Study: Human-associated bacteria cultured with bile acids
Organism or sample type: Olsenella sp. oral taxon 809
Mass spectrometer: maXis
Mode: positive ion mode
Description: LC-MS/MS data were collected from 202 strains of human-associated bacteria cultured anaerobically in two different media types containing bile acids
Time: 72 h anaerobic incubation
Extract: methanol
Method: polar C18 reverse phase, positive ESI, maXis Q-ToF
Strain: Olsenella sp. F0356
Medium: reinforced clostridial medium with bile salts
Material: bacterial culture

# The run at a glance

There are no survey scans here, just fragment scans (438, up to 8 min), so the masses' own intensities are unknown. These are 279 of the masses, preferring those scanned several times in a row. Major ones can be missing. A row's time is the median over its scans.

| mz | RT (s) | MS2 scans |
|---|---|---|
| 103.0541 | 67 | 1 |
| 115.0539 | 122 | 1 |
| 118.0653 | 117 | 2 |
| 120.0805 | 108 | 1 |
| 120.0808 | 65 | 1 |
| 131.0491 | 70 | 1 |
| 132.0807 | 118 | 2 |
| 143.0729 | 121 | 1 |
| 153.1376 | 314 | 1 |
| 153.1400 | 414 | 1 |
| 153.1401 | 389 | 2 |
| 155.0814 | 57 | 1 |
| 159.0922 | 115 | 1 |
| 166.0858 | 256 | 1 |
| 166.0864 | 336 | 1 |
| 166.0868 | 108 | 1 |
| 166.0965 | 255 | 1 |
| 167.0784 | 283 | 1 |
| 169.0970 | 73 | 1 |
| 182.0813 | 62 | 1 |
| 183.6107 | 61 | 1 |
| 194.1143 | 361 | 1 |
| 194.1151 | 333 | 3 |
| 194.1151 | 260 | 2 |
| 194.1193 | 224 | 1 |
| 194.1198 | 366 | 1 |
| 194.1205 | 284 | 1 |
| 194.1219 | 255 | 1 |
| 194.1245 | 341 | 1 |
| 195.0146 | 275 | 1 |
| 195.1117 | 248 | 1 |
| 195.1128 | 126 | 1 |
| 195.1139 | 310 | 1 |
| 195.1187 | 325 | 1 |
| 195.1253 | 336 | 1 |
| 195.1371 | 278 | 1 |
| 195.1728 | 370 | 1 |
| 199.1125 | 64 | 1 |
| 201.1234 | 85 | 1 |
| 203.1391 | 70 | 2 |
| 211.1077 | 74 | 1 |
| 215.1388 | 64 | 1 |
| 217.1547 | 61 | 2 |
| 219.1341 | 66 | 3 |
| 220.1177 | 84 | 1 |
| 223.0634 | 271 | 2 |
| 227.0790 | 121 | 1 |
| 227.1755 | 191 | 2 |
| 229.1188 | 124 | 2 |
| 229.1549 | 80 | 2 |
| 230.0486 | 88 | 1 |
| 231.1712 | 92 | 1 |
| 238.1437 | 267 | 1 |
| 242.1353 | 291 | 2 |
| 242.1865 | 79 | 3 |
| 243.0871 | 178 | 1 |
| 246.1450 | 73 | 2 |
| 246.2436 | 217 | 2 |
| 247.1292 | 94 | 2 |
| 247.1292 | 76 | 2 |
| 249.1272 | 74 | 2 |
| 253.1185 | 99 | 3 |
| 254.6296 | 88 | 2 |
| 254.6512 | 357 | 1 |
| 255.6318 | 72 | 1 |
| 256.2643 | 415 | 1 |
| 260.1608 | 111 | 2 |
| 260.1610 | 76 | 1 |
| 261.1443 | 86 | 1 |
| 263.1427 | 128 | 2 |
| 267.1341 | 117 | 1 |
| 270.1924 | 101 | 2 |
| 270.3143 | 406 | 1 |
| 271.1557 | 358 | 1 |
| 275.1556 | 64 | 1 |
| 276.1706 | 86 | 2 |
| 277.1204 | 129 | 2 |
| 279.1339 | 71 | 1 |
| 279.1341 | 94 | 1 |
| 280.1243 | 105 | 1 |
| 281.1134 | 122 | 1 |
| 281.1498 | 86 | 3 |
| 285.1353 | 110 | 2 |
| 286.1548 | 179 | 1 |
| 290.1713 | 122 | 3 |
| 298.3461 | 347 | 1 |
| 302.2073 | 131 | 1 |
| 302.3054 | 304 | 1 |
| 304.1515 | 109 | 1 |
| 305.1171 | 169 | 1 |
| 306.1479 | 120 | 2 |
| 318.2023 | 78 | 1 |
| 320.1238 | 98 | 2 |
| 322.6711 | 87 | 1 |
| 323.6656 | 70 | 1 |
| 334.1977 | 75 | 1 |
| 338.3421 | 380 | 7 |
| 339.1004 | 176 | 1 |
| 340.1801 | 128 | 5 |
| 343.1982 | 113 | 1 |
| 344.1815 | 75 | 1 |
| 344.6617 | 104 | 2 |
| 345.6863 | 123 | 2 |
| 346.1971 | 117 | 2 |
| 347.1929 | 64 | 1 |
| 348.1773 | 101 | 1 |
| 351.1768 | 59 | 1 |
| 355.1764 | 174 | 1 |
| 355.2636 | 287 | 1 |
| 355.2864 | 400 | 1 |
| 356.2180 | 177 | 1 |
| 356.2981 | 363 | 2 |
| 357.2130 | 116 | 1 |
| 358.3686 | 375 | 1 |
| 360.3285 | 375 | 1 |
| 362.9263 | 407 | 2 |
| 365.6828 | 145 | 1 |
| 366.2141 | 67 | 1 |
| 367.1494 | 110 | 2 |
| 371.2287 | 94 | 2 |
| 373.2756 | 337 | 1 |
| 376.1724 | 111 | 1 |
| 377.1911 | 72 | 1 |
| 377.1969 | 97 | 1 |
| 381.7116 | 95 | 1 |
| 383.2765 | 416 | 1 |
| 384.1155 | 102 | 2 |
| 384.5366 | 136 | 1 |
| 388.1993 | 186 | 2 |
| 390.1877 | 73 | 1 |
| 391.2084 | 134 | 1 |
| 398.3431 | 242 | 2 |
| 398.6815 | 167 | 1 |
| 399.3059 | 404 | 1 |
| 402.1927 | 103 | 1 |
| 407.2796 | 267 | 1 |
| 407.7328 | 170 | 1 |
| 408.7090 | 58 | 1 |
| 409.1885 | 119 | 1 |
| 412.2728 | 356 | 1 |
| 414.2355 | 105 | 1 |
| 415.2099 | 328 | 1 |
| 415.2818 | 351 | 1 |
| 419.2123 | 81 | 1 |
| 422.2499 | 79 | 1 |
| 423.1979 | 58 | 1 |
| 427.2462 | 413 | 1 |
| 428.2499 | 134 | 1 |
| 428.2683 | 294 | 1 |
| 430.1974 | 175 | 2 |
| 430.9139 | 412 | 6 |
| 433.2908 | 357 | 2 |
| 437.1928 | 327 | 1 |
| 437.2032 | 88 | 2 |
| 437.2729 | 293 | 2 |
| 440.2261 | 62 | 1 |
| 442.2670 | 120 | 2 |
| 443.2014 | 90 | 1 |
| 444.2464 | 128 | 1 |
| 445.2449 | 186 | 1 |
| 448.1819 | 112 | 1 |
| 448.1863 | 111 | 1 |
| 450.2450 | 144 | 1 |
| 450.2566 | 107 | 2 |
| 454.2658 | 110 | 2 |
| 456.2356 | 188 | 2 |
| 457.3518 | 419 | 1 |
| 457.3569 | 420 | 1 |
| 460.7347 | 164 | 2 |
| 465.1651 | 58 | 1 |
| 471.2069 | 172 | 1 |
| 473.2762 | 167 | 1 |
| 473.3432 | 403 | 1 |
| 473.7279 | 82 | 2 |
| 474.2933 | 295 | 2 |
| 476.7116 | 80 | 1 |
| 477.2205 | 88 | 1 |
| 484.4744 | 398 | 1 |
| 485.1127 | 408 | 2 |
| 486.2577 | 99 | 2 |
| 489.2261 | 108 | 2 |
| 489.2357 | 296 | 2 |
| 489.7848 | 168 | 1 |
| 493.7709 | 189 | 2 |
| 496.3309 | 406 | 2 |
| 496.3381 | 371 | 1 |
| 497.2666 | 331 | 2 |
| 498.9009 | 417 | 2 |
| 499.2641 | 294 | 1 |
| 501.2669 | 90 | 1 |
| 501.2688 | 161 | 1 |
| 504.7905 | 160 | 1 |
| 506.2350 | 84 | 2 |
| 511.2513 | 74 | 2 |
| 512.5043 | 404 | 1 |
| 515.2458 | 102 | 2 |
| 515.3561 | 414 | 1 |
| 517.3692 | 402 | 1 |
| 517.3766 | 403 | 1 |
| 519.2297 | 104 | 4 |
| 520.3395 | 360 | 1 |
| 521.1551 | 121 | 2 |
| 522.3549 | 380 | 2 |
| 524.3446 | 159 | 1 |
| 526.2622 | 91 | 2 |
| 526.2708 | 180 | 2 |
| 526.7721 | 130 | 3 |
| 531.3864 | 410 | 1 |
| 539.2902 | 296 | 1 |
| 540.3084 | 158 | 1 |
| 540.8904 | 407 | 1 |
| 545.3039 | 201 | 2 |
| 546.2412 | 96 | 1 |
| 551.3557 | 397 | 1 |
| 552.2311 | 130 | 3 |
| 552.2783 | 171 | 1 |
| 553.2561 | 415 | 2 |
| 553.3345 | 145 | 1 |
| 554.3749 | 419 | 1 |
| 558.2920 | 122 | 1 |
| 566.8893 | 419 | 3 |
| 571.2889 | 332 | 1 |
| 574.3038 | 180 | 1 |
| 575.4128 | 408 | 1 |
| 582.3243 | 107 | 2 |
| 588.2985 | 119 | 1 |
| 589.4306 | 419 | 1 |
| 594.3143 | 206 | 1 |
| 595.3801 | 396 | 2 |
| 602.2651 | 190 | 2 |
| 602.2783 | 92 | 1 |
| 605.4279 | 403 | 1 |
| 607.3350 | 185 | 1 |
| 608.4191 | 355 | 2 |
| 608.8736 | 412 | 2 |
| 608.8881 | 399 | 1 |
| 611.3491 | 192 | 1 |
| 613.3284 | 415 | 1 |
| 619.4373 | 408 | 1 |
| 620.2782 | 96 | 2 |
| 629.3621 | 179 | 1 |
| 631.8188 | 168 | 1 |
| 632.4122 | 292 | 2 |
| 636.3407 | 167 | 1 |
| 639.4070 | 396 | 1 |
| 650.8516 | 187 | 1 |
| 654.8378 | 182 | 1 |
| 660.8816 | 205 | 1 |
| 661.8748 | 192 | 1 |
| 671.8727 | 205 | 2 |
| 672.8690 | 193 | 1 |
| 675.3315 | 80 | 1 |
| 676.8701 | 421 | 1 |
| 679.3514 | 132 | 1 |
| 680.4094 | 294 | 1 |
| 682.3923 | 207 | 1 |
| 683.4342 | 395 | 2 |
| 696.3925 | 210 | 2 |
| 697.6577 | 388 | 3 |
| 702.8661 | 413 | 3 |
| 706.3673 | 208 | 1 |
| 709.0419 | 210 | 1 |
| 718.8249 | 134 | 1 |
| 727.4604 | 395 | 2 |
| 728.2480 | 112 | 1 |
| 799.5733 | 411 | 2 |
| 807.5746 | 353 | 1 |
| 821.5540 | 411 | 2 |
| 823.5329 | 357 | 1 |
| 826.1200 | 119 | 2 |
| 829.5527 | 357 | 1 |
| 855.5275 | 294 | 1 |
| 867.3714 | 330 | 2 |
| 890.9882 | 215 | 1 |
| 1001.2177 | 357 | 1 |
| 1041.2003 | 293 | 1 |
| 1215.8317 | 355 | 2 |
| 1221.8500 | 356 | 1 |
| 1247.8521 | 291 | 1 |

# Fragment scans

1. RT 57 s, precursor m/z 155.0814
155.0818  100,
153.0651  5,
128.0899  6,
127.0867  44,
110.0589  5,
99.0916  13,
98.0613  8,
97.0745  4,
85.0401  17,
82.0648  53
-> Likely Cyclo-prolylglycine, O=C1NCC(=O)N2CCCC12 or a close isomer (C7H10N2O2, [M+H]+). (p = 0.79). Likely class: Carboxylic acids and derivatives.
Annotated peaks: 155.0818 precursor; 127.0867 C6H11N2O+; 99.0916 C5H11N2+; 85.0401 C3H5N2O+; 82.0648 C5H8N+

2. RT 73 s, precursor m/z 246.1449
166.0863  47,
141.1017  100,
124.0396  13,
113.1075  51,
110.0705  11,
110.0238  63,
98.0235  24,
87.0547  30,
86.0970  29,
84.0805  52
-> [M+H]+ of C10H19N3O4; a weak lead is Asn-Leu, CC(C)CC(NC(=O)C(N)CC(N)=O)C(=O)O or something close to it. (p = 0.62).
Annotated peaks: 166.0863 C9H12NO2+; 141.1017 C7H13N2O+; 124.0396 C6H6NO2+; 113.1075 C6H13N2+; 110.0705 C5H8N3+; 110.0238 C5H4NO2+; 98.0235 C4H4NO2+; 87.0547 C3H7N2O+; 86.0970 C5H12N+; 84.0805 C5H10N+

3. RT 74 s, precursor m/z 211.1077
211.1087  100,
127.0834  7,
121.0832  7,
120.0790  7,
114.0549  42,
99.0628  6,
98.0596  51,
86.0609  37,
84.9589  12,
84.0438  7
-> [M+H]+ of C10H14N2O3; a weak lead is Cyclic-Pro-hyp, O=C1C2CC(O)CN2C(=O)C2CCCN12 or something close to it. (p = 0.59).
Annotated peaks: 211.1087 precursor; 114.0549 C5H8NO2+; 98.0596 C5H8NO+; 86.0609 C4H8NO+; 84.0438 C4H6NO+

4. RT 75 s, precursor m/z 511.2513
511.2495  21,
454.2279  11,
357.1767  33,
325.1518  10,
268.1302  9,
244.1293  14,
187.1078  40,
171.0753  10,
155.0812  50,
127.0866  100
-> [M+H]+ of C22H34N6O8; a weak lead is CC(NC(=O)C1CCCN1C(=O)CNC(=O)C1CC(O)CN1C(=O)C1CCCN1C(=O)CN)C(=O)O or something close to it. (p = 0.68). Likely class: Polypeptides.
Annotated peaks: 511.2495 precursor; 454.2279 C20H32N5O7+; 357.1767 C15H25N4O6+; 268.1302 C12H18N3O4+; 244.1293 C10H18N3O4+; 187.1078 C8H15N2O3+; 155.0812 C7H11N2O2+; 127.0866 C6H11N2O+

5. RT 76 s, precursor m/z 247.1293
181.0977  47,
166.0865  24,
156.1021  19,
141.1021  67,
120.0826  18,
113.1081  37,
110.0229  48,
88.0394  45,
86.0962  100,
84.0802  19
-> [M+H]+ of C10H18N2O5; a weak lead is aspartylleucine, CC(C)CC(NC(=O)C(N)CC(=O)O)C(=O)O or something close to it. (p = 0.58). Likely class: Carboxylic acids and derivatives.
Annotated peaks: 181.0977 C9H13N2O2+; 166.0865 C9H12NO2+; 156.1021 C8H14NO2+; 141.1021 C7H13N2O+; 113.1081 C6H13N2+; 110.0229 C5H4NO2+; 88.0394 C3H6NO2+; 86.0962 C5H12N+; 84.0802 C5H10N+

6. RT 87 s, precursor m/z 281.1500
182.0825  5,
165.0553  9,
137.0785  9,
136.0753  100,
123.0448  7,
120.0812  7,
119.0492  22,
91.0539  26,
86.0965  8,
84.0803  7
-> Level 3: C14H20N2O4 | [M+H]+ | Tyrosyl-Valine or isomer | CC(C)C(NC(=O)C(N)Cc1ccc(O)cc1)C(=O)O. Compound class: Carboxylic acids and derivatives.
Annotated peaks: 136.0753 C8H10NO+; 120.0812 C8H10N+; 119.0492 C8H7O+; 91.0539 C7H7+; 86.0965 C5H12N+; 84.0803 C5H10N+

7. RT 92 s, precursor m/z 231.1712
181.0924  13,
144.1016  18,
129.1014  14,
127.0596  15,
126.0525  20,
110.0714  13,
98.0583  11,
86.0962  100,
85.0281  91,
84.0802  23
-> [M+H]+ of C11H22N2O3; a weak lead is ValylIsoleucine, CCC(C)C(NC(=O)C(N)C(C)C)C(=O)O or something close to it. (p = 0.57). Likely class: Carboxylic acids and derivatives. A better scan would help confirm this.
Annotated peaks: 144.1016 C7H14NO2+; 129.1014 C6H13N2O+; 86.0962 C5H12N+; 85.0281 C4H5O2+; 84.0802 C5H10N+

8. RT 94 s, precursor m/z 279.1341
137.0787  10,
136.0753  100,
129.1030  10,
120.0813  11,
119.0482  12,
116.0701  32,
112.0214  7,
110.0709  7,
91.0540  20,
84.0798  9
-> [M+H]+ of C14H18N2O4: tyrosyl-proline, NC(Cc1ccc(O)cc1)C(=O)N1CCCC1C(=O)O, or an isomer much like it. (p = 0.92). Likely class: Carboxylic acids and derivatives.
Annotated peaks: 136.0753 C8H10NO+; 129.1030 C6H13N2O+; 120.0813 C8H10N+; 119.0482 C8H7O+; 116.0701 C5H10NO2+; 91.0540 C7H7+; 84.0798 C5H10N+

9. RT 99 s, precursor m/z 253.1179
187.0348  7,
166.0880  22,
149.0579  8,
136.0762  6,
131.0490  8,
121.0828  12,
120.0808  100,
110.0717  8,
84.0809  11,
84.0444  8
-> Ion C12H17N2O4+, likely [M+H]+ of C12H16N2O4; structure open. (p = 0.96). Likely class: Carboxylic acids and derivatives.
Annotated peaks: 136.0762 C8H10NO+; 131.0490 C9H7O+; 120.0808 C8H10N+; 84.0809 C5H10N+; 84.0444 C4H6NO+

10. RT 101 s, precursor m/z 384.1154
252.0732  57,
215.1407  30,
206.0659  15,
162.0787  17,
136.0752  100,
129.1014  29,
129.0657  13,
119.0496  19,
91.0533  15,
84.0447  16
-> Likely S-N6-succinyladenosine, O=C(O)CC(Nc1ncnc2c1ncn2C1OC(CO)C(O)C1O)C(=O)O (C14H17N5O8, [M+H]+). (p = 0.78). Likely class: Purine nucleosides.
Possible structures for C14H17N5O8 [M+H]+ (probability): S-N6-succinyladenosine, O=C(O)CC(Nc1ncnc2c1ncn2C1OC(CO)C(O)C1O)C(=O)O, p=78%; none of these, p=22%
Annotated peaks: 252.0732 C9H10N5O4+ (*n1cnc2c(NC(CC(=O)O)C(=O)O)ncnc21); 206.0659 C7H12NO6+; 162.0787 C9H10N2O+•; 136.0752 C8H10NO+; 129.1014 C6H13N2O+; 129.0657 C5H9N2O2+; 119.0496 C8H7O+; 91.0533 C7H7+; 84.0447 C4H6NO+

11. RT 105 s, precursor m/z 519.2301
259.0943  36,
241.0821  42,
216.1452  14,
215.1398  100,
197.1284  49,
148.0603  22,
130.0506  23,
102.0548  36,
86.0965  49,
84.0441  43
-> Ion C21H35N4O11+, likely [M+H]+ of C21H34N4O11; structure open. (p = 0.98). Likely class: Polypeptides.
Possible structures for C21H34N4O11 [M+H]+ (probability): CC(C)CC(NC(=O)C(N)CCC(=O)O)C(=O)NC(CCC(=O)O)C(=O)NC(CCC(=O)O)C(=O)O (in silico), p=15%; none of these, p=85%
Annotated peaks: 259.0943 C13H13N3O3+•; 241.0821 C10H13N2O5+; 215.1398 C10H19N2O3+; 197.1284 C10H17N2O2+; 148.0603 C5H10NO4+; 130.0506 C5H8NO3+; 102.0548 C4H8NO2+; 86.0965 C5H12N+; 84.0441 C4H6NO+

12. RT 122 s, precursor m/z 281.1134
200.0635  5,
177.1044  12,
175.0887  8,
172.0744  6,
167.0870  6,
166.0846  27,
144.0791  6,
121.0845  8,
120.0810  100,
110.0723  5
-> [M+H]+ of C13H16N2O5; a weak lead is Asp-Phe, NC(CC(=O)O)C(=O)NC(Cc1ccccc1)C(=O)O or something close to it. (p = 0.56). Likely class: Carboxylic acids and derivatives.
Annotated peaks: 120.0810 C8H10N+

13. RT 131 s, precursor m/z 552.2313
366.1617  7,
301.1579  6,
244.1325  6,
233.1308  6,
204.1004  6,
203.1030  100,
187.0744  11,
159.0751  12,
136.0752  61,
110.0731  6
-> Ion C24H34N5O10+, likely [M+H]+ of C24H33N5O10; structure open. (p = 0.90).
Possible structures for C24H33N5O10 [M+H]+ (probability): CC(NC(=O)C(N)CC(=O)O)C(=O)NC(Cc1ccc(O)cc1)C(=O)N1CCCC1C(=O)NC(CO)C(=O)O, p=54%; none of these, p=46%
Annotated peaks: 366.1617 C12H24N5O8+; 244.1325 C15H18NO2+; 203.1030 C8H15N2O4+; 187.0744 C12H11O2+; 136.0752 C8H10NO+

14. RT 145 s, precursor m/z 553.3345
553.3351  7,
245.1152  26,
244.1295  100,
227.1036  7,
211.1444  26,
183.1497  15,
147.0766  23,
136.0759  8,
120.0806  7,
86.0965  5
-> [M+H]+ of C26H44N6O7; a weak lead is CC(C)CC(N)C(=O)N1CCCC1C(=O)NC(C(=O)N1CCCC1C(=O)NC(CCC(N)=O)C(=O)O)C(C)C or something close to it. (p = 0.58).
Annotated peaks: 553.3351 precursor; 245.1152 C11H13N6O+; 244.1295 C10H18N3O4+; 211.1444 C11H19N2O2+; 183.1497 C10H19N2O+; 147.0766 C5H11N2O3+; 136.0759 C8H10NO+; 120.0806 C8H10N+; 86.0965 C5H12N+

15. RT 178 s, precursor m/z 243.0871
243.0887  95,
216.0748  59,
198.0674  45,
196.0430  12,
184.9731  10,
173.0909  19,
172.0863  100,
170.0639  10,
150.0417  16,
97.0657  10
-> Tentatively lumichrome, Cc1cc2nc3[nH]c(=O)[nH]c(=O)c3nc2cc1C (C12H10N4O2, [M+H]+). (p = 0.56).
Possible structures for C12H10N4O2 [M+H]+ (probability): lumichrome, Cc1cc2nc3[nH]c(=O)[nH]c(=O)c3nc2cc1C, p=56%; none of these, p=44%
Annotated peaks: 243.0887 precursor; 198.0674 C11H8N3O+; 172.0863 C10H10N3+; 150.0417 C7H6N2O2+•

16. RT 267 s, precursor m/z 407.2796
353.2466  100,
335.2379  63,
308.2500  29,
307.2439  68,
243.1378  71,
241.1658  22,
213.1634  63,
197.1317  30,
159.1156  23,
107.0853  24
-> Tentatively 3-alpha-7-beta-12-keto, CC(CCC(=O)O)C1CCC2C3C(O)CC4CC(O)CCC4(C)C3CC(=O)C12C (C24H38O5, [M+H]+).

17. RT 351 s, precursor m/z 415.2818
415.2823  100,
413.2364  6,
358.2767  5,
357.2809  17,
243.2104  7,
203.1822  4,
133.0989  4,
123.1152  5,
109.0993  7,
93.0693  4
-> [M+Na]+ of C24H40O4; a weak lead is Deoxycholic acid, CC(CCC(=O)O)C1CCC2C3CCC4CC(O)CCC4(C)C3CC(O)C12C or something close to it. (p = 0.56). Likely class: Steroids and steroid derivatives.
Possible structures for C24H40O4 [M+Na]+ (probability): Deoxycholic acid, CC(CCC(=O)O)C1CCC2C3CCC4CC(O)CCC4(C)C3CC(O)C12C, p=7%; ChenoDeoxyCholic acid, CC(CCC(=O)O)C1CCC2C3C(O)CC4CC(O)CCC4(C)C3CCC12C, p=4%; 1beta,3alpha-Dihydroxy-5beta-cholan-24-oic Acid, CC(CCC(=O)O)C1CCC2C3CCC4CC(O)CC(O)C4(C)C3CCC12C, p=4%; Hyodeoxycholic acid, CC(CCC(=O)O)C1CCC2C3CC(O)C4CC(O)CCC4(C)C3CCC12C, p=3%; Isodeoxycholic acid, CC(CCC(=O)O)C1CCC2C3C(O)CC4CCCCC4(C)C3CC(O)C12C, p=3%; none of these, p=79%
Annotated peaks: 415.2823 precursor; 357.2809 C24H37O2+; 243.2104 C18H27+; 93.0693 C7H9+

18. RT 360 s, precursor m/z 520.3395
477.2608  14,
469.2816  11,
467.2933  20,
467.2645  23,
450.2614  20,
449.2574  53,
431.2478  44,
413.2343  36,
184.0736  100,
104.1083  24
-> Fragments are those of a lysophosphatidylcholine. Mass fits LPC 18:2, C26H50NO7P, as [M+H]+.
Annotated peaks: 467.2933 C26H44O5P+; 184.0736 C5H15NO4P+

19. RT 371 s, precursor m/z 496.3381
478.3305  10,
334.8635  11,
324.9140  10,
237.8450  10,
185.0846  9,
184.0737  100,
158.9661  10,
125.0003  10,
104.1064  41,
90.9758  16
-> lysophosphatidylcholine; LPC 16:0; C24H50NO7P; [M+H]+.
Annotated peaks: 478.3305 C24H49NO6P+; 184.0737 C5H15NO4P+; 125.0003 C2H6O4P+; 104.1064 C5H14NO+

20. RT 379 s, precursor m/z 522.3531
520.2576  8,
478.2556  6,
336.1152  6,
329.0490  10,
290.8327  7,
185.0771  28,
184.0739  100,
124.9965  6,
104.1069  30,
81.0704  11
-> [M+H]+ of LPC 18:1, C26H52NO7P (rule-based lipid annotation). Double-bond position and branching are not determined.
Annotated peaks: 184.0739 C5H15NO4P+; 104.1069 C5H14NO+; 81.0704 C6H9+

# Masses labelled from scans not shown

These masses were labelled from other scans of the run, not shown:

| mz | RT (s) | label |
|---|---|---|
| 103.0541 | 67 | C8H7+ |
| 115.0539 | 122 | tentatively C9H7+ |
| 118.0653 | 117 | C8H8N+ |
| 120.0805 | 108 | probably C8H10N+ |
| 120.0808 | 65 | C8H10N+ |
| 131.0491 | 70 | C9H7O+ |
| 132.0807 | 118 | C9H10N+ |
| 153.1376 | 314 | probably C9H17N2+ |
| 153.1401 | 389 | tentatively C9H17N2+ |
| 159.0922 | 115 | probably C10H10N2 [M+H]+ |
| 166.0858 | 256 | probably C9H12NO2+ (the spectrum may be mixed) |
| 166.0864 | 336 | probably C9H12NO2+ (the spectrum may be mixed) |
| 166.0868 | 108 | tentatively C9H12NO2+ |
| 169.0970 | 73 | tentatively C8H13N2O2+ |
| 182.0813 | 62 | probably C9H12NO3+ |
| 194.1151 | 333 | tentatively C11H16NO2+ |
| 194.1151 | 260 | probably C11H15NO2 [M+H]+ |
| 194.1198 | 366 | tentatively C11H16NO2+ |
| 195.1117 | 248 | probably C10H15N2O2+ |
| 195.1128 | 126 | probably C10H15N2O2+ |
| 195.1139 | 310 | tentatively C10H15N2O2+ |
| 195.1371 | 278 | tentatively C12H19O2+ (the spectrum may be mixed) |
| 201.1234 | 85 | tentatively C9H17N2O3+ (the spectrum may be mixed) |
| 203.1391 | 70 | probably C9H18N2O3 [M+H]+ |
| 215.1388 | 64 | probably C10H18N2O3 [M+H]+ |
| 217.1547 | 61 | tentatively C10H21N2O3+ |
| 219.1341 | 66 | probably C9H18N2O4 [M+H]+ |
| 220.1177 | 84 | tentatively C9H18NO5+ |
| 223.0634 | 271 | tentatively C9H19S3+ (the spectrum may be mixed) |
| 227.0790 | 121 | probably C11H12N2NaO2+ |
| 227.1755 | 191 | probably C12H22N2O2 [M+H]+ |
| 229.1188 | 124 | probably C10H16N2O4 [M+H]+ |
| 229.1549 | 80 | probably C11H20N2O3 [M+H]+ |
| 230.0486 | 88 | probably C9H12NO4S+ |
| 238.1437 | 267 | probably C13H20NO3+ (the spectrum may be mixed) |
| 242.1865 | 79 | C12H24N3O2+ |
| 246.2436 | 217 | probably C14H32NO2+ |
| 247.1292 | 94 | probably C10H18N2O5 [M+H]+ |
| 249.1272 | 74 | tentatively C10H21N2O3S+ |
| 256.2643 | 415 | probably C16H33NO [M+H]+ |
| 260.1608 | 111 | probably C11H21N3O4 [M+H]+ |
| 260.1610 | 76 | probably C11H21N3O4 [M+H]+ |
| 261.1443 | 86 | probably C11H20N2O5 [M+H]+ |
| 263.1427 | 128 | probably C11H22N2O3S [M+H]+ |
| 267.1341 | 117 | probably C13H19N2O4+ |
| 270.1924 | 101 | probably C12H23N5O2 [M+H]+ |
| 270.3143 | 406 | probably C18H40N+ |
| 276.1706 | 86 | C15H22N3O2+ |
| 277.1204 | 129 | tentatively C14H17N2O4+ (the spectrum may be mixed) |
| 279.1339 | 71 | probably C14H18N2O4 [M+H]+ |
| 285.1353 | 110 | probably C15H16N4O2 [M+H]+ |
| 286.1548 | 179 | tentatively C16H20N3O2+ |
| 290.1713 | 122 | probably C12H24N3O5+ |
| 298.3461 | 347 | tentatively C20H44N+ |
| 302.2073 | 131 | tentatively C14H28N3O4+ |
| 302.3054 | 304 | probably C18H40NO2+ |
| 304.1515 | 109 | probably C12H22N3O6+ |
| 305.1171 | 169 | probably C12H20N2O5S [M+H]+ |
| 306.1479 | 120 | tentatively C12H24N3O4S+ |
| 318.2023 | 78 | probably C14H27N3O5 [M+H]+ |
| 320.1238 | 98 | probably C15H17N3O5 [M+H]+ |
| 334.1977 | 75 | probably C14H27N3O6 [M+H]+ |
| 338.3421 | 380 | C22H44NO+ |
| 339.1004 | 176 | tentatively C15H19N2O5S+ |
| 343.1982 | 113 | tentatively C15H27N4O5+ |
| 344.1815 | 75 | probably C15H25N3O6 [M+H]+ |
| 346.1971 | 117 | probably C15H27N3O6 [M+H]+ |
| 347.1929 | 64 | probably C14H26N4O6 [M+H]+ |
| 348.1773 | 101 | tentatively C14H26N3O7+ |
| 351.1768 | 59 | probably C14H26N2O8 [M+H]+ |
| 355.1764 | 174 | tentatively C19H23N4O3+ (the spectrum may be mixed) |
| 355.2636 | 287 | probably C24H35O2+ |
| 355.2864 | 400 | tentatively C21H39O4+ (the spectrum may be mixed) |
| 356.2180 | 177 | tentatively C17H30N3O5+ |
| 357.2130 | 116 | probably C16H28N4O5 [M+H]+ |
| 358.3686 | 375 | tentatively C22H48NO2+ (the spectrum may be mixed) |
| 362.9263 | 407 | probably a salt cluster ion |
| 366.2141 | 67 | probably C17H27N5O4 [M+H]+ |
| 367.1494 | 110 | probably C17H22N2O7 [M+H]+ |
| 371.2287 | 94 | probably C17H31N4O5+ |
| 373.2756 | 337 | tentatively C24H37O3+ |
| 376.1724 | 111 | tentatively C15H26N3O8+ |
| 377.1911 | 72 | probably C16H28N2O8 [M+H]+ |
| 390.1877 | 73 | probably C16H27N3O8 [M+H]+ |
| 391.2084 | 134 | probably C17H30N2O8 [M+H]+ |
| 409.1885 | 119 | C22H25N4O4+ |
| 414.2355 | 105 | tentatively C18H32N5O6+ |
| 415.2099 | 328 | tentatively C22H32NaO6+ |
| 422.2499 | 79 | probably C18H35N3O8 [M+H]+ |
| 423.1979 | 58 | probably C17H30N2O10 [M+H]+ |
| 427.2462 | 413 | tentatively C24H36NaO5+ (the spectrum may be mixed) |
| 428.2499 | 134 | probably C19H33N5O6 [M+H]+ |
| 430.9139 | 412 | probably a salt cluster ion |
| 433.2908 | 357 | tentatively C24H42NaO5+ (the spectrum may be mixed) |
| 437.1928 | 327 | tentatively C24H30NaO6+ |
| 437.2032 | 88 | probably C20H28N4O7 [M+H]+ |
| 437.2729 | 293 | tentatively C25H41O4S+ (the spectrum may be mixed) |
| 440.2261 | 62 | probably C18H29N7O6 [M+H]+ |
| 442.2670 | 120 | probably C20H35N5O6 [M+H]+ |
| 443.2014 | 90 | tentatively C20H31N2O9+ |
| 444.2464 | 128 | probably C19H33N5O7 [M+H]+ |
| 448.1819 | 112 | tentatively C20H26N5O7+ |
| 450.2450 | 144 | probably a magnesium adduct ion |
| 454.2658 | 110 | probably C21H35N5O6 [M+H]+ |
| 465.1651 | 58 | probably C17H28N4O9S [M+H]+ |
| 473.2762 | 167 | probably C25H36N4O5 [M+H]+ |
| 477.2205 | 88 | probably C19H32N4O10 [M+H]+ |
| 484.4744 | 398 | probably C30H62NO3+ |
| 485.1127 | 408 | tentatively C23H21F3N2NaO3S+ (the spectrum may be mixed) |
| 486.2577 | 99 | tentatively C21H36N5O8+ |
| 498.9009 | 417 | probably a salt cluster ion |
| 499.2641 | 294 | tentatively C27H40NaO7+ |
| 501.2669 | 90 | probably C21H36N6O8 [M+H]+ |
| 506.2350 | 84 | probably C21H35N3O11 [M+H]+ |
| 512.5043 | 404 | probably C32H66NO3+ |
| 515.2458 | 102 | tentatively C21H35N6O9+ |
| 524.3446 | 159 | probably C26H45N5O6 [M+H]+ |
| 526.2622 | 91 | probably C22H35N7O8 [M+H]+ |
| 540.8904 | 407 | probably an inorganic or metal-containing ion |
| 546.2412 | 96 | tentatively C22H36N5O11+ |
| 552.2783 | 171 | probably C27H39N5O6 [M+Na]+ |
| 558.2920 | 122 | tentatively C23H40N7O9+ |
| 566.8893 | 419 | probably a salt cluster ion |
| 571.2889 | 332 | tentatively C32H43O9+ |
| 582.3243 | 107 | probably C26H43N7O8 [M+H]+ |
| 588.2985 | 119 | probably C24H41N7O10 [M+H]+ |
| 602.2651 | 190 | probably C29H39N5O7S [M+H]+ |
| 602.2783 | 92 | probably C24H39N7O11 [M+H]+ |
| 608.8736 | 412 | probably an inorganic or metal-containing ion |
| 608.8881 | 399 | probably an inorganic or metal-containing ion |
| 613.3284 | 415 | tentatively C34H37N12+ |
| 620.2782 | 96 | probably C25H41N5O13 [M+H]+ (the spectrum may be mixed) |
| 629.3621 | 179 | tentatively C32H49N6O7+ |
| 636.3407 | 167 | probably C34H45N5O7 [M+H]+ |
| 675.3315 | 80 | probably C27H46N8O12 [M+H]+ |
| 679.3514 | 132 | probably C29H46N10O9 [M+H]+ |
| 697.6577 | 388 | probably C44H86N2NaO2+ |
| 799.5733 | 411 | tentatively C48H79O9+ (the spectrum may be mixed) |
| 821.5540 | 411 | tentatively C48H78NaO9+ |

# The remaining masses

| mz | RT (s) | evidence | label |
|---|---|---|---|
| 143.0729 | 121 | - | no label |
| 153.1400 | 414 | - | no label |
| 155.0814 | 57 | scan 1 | likely Cyclo-prolylglycine or an isomer, C7H10N2O2 [M+H]+ |
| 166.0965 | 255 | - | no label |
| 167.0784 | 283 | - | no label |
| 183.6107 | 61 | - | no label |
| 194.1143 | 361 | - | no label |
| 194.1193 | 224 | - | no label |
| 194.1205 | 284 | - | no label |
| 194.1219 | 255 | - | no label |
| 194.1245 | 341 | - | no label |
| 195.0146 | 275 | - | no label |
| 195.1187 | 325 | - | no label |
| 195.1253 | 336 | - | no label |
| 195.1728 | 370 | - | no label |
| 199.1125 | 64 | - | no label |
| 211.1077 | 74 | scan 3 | tentatively Cyclic-Pro-hyp or an isomer, C10H14N2O3 [M+H]+ |
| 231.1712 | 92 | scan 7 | tentatively ValylIsoleucine or an isomer, C11H22N2O3 [M+H]+ |
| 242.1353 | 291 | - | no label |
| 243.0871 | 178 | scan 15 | tentatively lumichrome, C12H10N4O2 [M+H]+ |
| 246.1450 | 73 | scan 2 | tentatively Asn-Leu or an isomer, C10H19N3O4 [M+H]+ |
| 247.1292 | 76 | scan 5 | tentatively aspartylleucine or an isomer, C10H18N2O5 [M+H]+ |
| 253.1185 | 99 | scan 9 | probably C12H16N2O4 [M+H]+ |
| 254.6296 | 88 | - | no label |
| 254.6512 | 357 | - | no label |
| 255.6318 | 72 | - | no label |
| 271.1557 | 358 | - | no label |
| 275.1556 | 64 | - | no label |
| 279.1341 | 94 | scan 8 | tyrosyl-proline or an isomer, C14H18N2O4 [M+H]+ |
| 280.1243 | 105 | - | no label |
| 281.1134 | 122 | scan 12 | tentatively Asp-Phe or an isomer, C13H16N2O5 [M+H]+ |
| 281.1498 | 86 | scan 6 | tentatively Tyrosyl-Valine or an isomer, C14H20N2O4 [M+H]+ |
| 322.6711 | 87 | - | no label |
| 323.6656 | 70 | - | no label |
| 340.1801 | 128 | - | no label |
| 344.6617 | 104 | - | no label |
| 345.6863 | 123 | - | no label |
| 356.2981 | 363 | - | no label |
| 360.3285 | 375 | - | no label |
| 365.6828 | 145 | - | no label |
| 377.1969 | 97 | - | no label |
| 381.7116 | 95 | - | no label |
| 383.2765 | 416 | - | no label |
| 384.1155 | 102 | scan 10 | likely S-N6-succinyladenosine, C14H17N5O8 [M+H]+ |
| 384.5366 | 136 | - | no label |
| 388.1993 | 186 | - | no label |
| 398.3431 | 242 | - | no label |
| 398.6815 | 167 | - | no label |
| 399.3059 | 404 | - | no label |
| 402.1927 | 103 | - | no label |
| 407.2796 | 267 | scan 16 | tentatively 3-alpha-7-beta-12-keto, C24H38O5 [M+H]+ |
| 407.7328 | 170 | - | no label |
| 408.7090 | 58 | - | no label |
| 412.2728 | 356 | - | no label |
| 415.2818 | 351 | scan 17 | tentatively Deoxycholic acid or an isomer, C24H40O4 [M+Na]+ |
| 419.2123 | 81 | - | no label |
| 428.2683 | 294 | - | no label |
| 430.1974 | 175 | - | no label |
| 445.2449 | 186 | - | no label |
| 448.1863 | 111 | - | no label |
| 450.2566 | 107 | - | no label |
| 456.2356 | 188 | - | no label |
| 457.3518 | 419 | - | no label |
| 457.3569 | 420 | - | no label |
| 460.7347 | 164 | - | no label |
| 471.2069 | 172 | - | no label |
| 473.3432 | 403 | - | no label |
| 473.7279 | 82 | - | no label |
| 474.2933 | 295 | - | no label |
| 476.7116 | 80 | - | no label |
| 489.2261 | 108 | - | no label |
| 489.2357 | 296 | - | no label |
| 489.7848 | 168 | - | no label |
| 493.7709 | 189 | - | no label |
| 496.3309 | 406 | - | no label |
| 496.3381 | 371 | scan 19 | LPC 16:0, C24H50NO7P [M+H]+ |
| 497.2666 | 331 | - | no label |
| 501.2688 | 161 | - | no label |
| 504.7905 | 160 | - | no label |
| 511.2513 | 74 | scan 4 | tentatively CC(NC(=O)C1CCCN1C(=O)CNC(=O)C1CC(O)CN1C(=O)C1CCCN1C(=O)CN)C(=O)O or an isomer, C22H34N6O8 [M+H]+ |
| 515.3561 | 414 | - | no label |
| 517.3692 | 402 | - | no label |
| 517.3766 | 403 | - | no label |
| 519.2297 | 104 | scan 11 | probably C21H34N4O11 [M+H]+ |
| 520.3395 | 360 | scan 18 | LPC 18:2, C26H50NO7P [M+H]+ |
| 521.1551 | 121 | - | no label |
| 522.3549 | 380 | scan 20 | LPC 18:1, C26H52NO7P [M+H]+ |
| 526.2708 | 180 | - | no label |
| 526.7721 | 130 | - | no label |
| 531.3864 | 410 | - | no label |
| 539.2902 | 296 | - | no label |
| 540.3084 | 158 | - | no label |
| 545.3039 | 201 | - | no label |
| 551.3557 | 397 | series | likely an ethoxylated polymer, in a series 44.026 Da apart in neutral mass |
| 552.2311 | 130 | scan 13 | probably C24H33N5O10 [M+H]+ |
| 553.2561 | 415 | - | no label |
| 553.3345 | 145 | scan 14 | tentatively CC(C)CC(N)C(=O)N1CCCC1C(=O)NC(C(=O)N1CCCC1C(=O)NC(CCC(N)=O)C(=O)O)C(C)C or an isomer, C26H44N6O7 [M+H]+ |
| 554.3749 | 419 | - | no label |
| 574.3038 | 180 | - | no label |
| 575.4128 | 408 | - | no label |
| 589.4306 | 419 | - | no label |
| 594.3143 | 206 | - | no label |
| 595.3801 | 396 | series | likely an ethoxylated polymer, in a series 44.026 Da apart in neutral mass |
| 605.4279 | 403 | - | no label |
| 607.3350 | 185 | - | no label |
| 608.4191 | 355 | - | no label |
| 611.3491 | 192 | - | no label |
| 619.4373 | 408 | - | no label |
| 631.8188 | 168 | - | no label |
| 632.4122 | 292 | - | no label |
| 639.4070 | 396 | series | likely an ethoxylated polymer, in a series 44.026 Da apart in neutral mass |
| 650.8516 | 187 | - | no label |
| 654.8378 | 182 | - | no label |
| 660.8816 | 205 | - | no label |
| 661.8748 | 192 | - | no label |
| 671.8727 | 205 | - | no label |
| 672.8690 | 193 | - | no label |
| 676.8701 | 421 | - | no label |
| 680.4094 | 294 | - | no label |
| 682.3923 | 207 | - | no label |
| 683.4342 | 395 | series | likely an ethoxylated polymer, in a series 44.026 Da apart in neutral mass |
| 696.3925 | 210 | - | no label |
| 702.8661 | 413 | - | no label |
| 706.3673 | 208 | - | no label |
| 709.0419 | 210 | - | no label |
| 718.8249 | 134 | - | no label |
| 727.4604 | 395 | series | likely an ethoxylated polymer, in a series 44.026 Da apart in neutral mass |
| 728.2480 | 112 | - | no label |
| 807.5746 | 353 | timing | probably [2M+Na]+ of the molecule that gives 415.2818 (tentatively Deoxycholic acid or an isomer) |
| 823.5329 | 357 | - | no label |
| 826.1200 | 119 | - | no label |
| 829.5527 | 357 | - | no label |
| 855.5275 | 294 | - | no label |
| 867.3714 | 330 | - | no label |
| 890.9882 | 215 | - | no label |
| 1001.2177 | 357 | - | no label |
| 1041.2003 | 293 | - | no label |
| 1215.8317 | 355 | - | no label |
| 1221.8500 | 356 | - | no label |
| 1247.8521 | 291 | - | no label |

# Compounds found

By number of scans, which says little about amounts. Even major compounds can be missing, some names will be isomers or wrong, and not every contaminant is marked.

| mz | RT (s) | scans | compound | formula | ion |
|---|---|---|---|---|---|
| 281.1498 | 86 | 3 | tentatively Tyrosyl-Valine or an isomer | C14H20N2O4 | [M+H]+ |
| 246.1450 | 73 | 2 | tentatively Asn-Leu or an isomer | C10H19N3O4 | [M+H]+ |
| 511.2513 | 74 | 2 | tentatively CC(NC(=O)C1CCCN1C(=O)CNC(=O)C1CC(O)CN1C(=O)C1CCCN1C(=O)CN)C(=O)O or an isomer | C22H34N6O8 | [M+H]+ |
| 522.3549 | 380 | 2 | LPC 18:1 | C26H52NO7P | [M+H]+ |
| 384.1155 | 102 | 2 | likely S-N6-succinyladenosine | C14H17N5O8 | [M+H]+ |
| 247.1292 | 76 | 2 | tentatively aspartylleucine or an isomer | C10H18N2O5 | [M+H]+ |
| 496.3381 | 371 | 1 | LPC 16:0 | C24H50NO7P | [M+H]+ |
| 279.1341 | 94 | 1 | tyrosyl-proline or an isomer | C14H18N2O4 | [M+H]+ |
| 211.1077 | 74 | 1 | tentatively Cyclic-Pro-hyp or an isomer | C10H14N2O3 | [M+H]+ |
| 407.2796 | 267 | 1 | tentatively 3-alpha-7-beta-12-keto | C24H38O5 | [M+H]+ |
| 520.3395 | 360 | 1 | LPC 18:2 | C26H50NO7P | [M+H]+ |
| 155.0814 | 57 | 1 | likely Cyclo-prolylglycine or an isomer | C7H10N2O2 | [M+H]+ |
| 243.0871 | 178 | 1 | tentatively lumichrome | C12H10N4O2 | [M+H]+ |
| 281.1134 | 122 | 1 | tentatively Asp-Phe or an isomer | C13H16N2O5 | [M+H]+ |
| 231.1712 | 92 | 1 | tentatively ValylIsoleucine or an isomer | C11H22N2O3 | [M+H]+ |
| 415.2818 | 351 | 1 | tentatively Deoxycholic acid or an isomer | C24H40O4 | [M+Na]+ |
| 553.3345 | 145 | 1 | tentatively CC(C)CC(N)C(=O)N1CCCC1C(=O)NC(C(=O)N1CCCC1C(=O)NC(CCC(N)=O)C(=O)O)C(C)C or an isomer | C26H44N6O7 | [M+H]+ |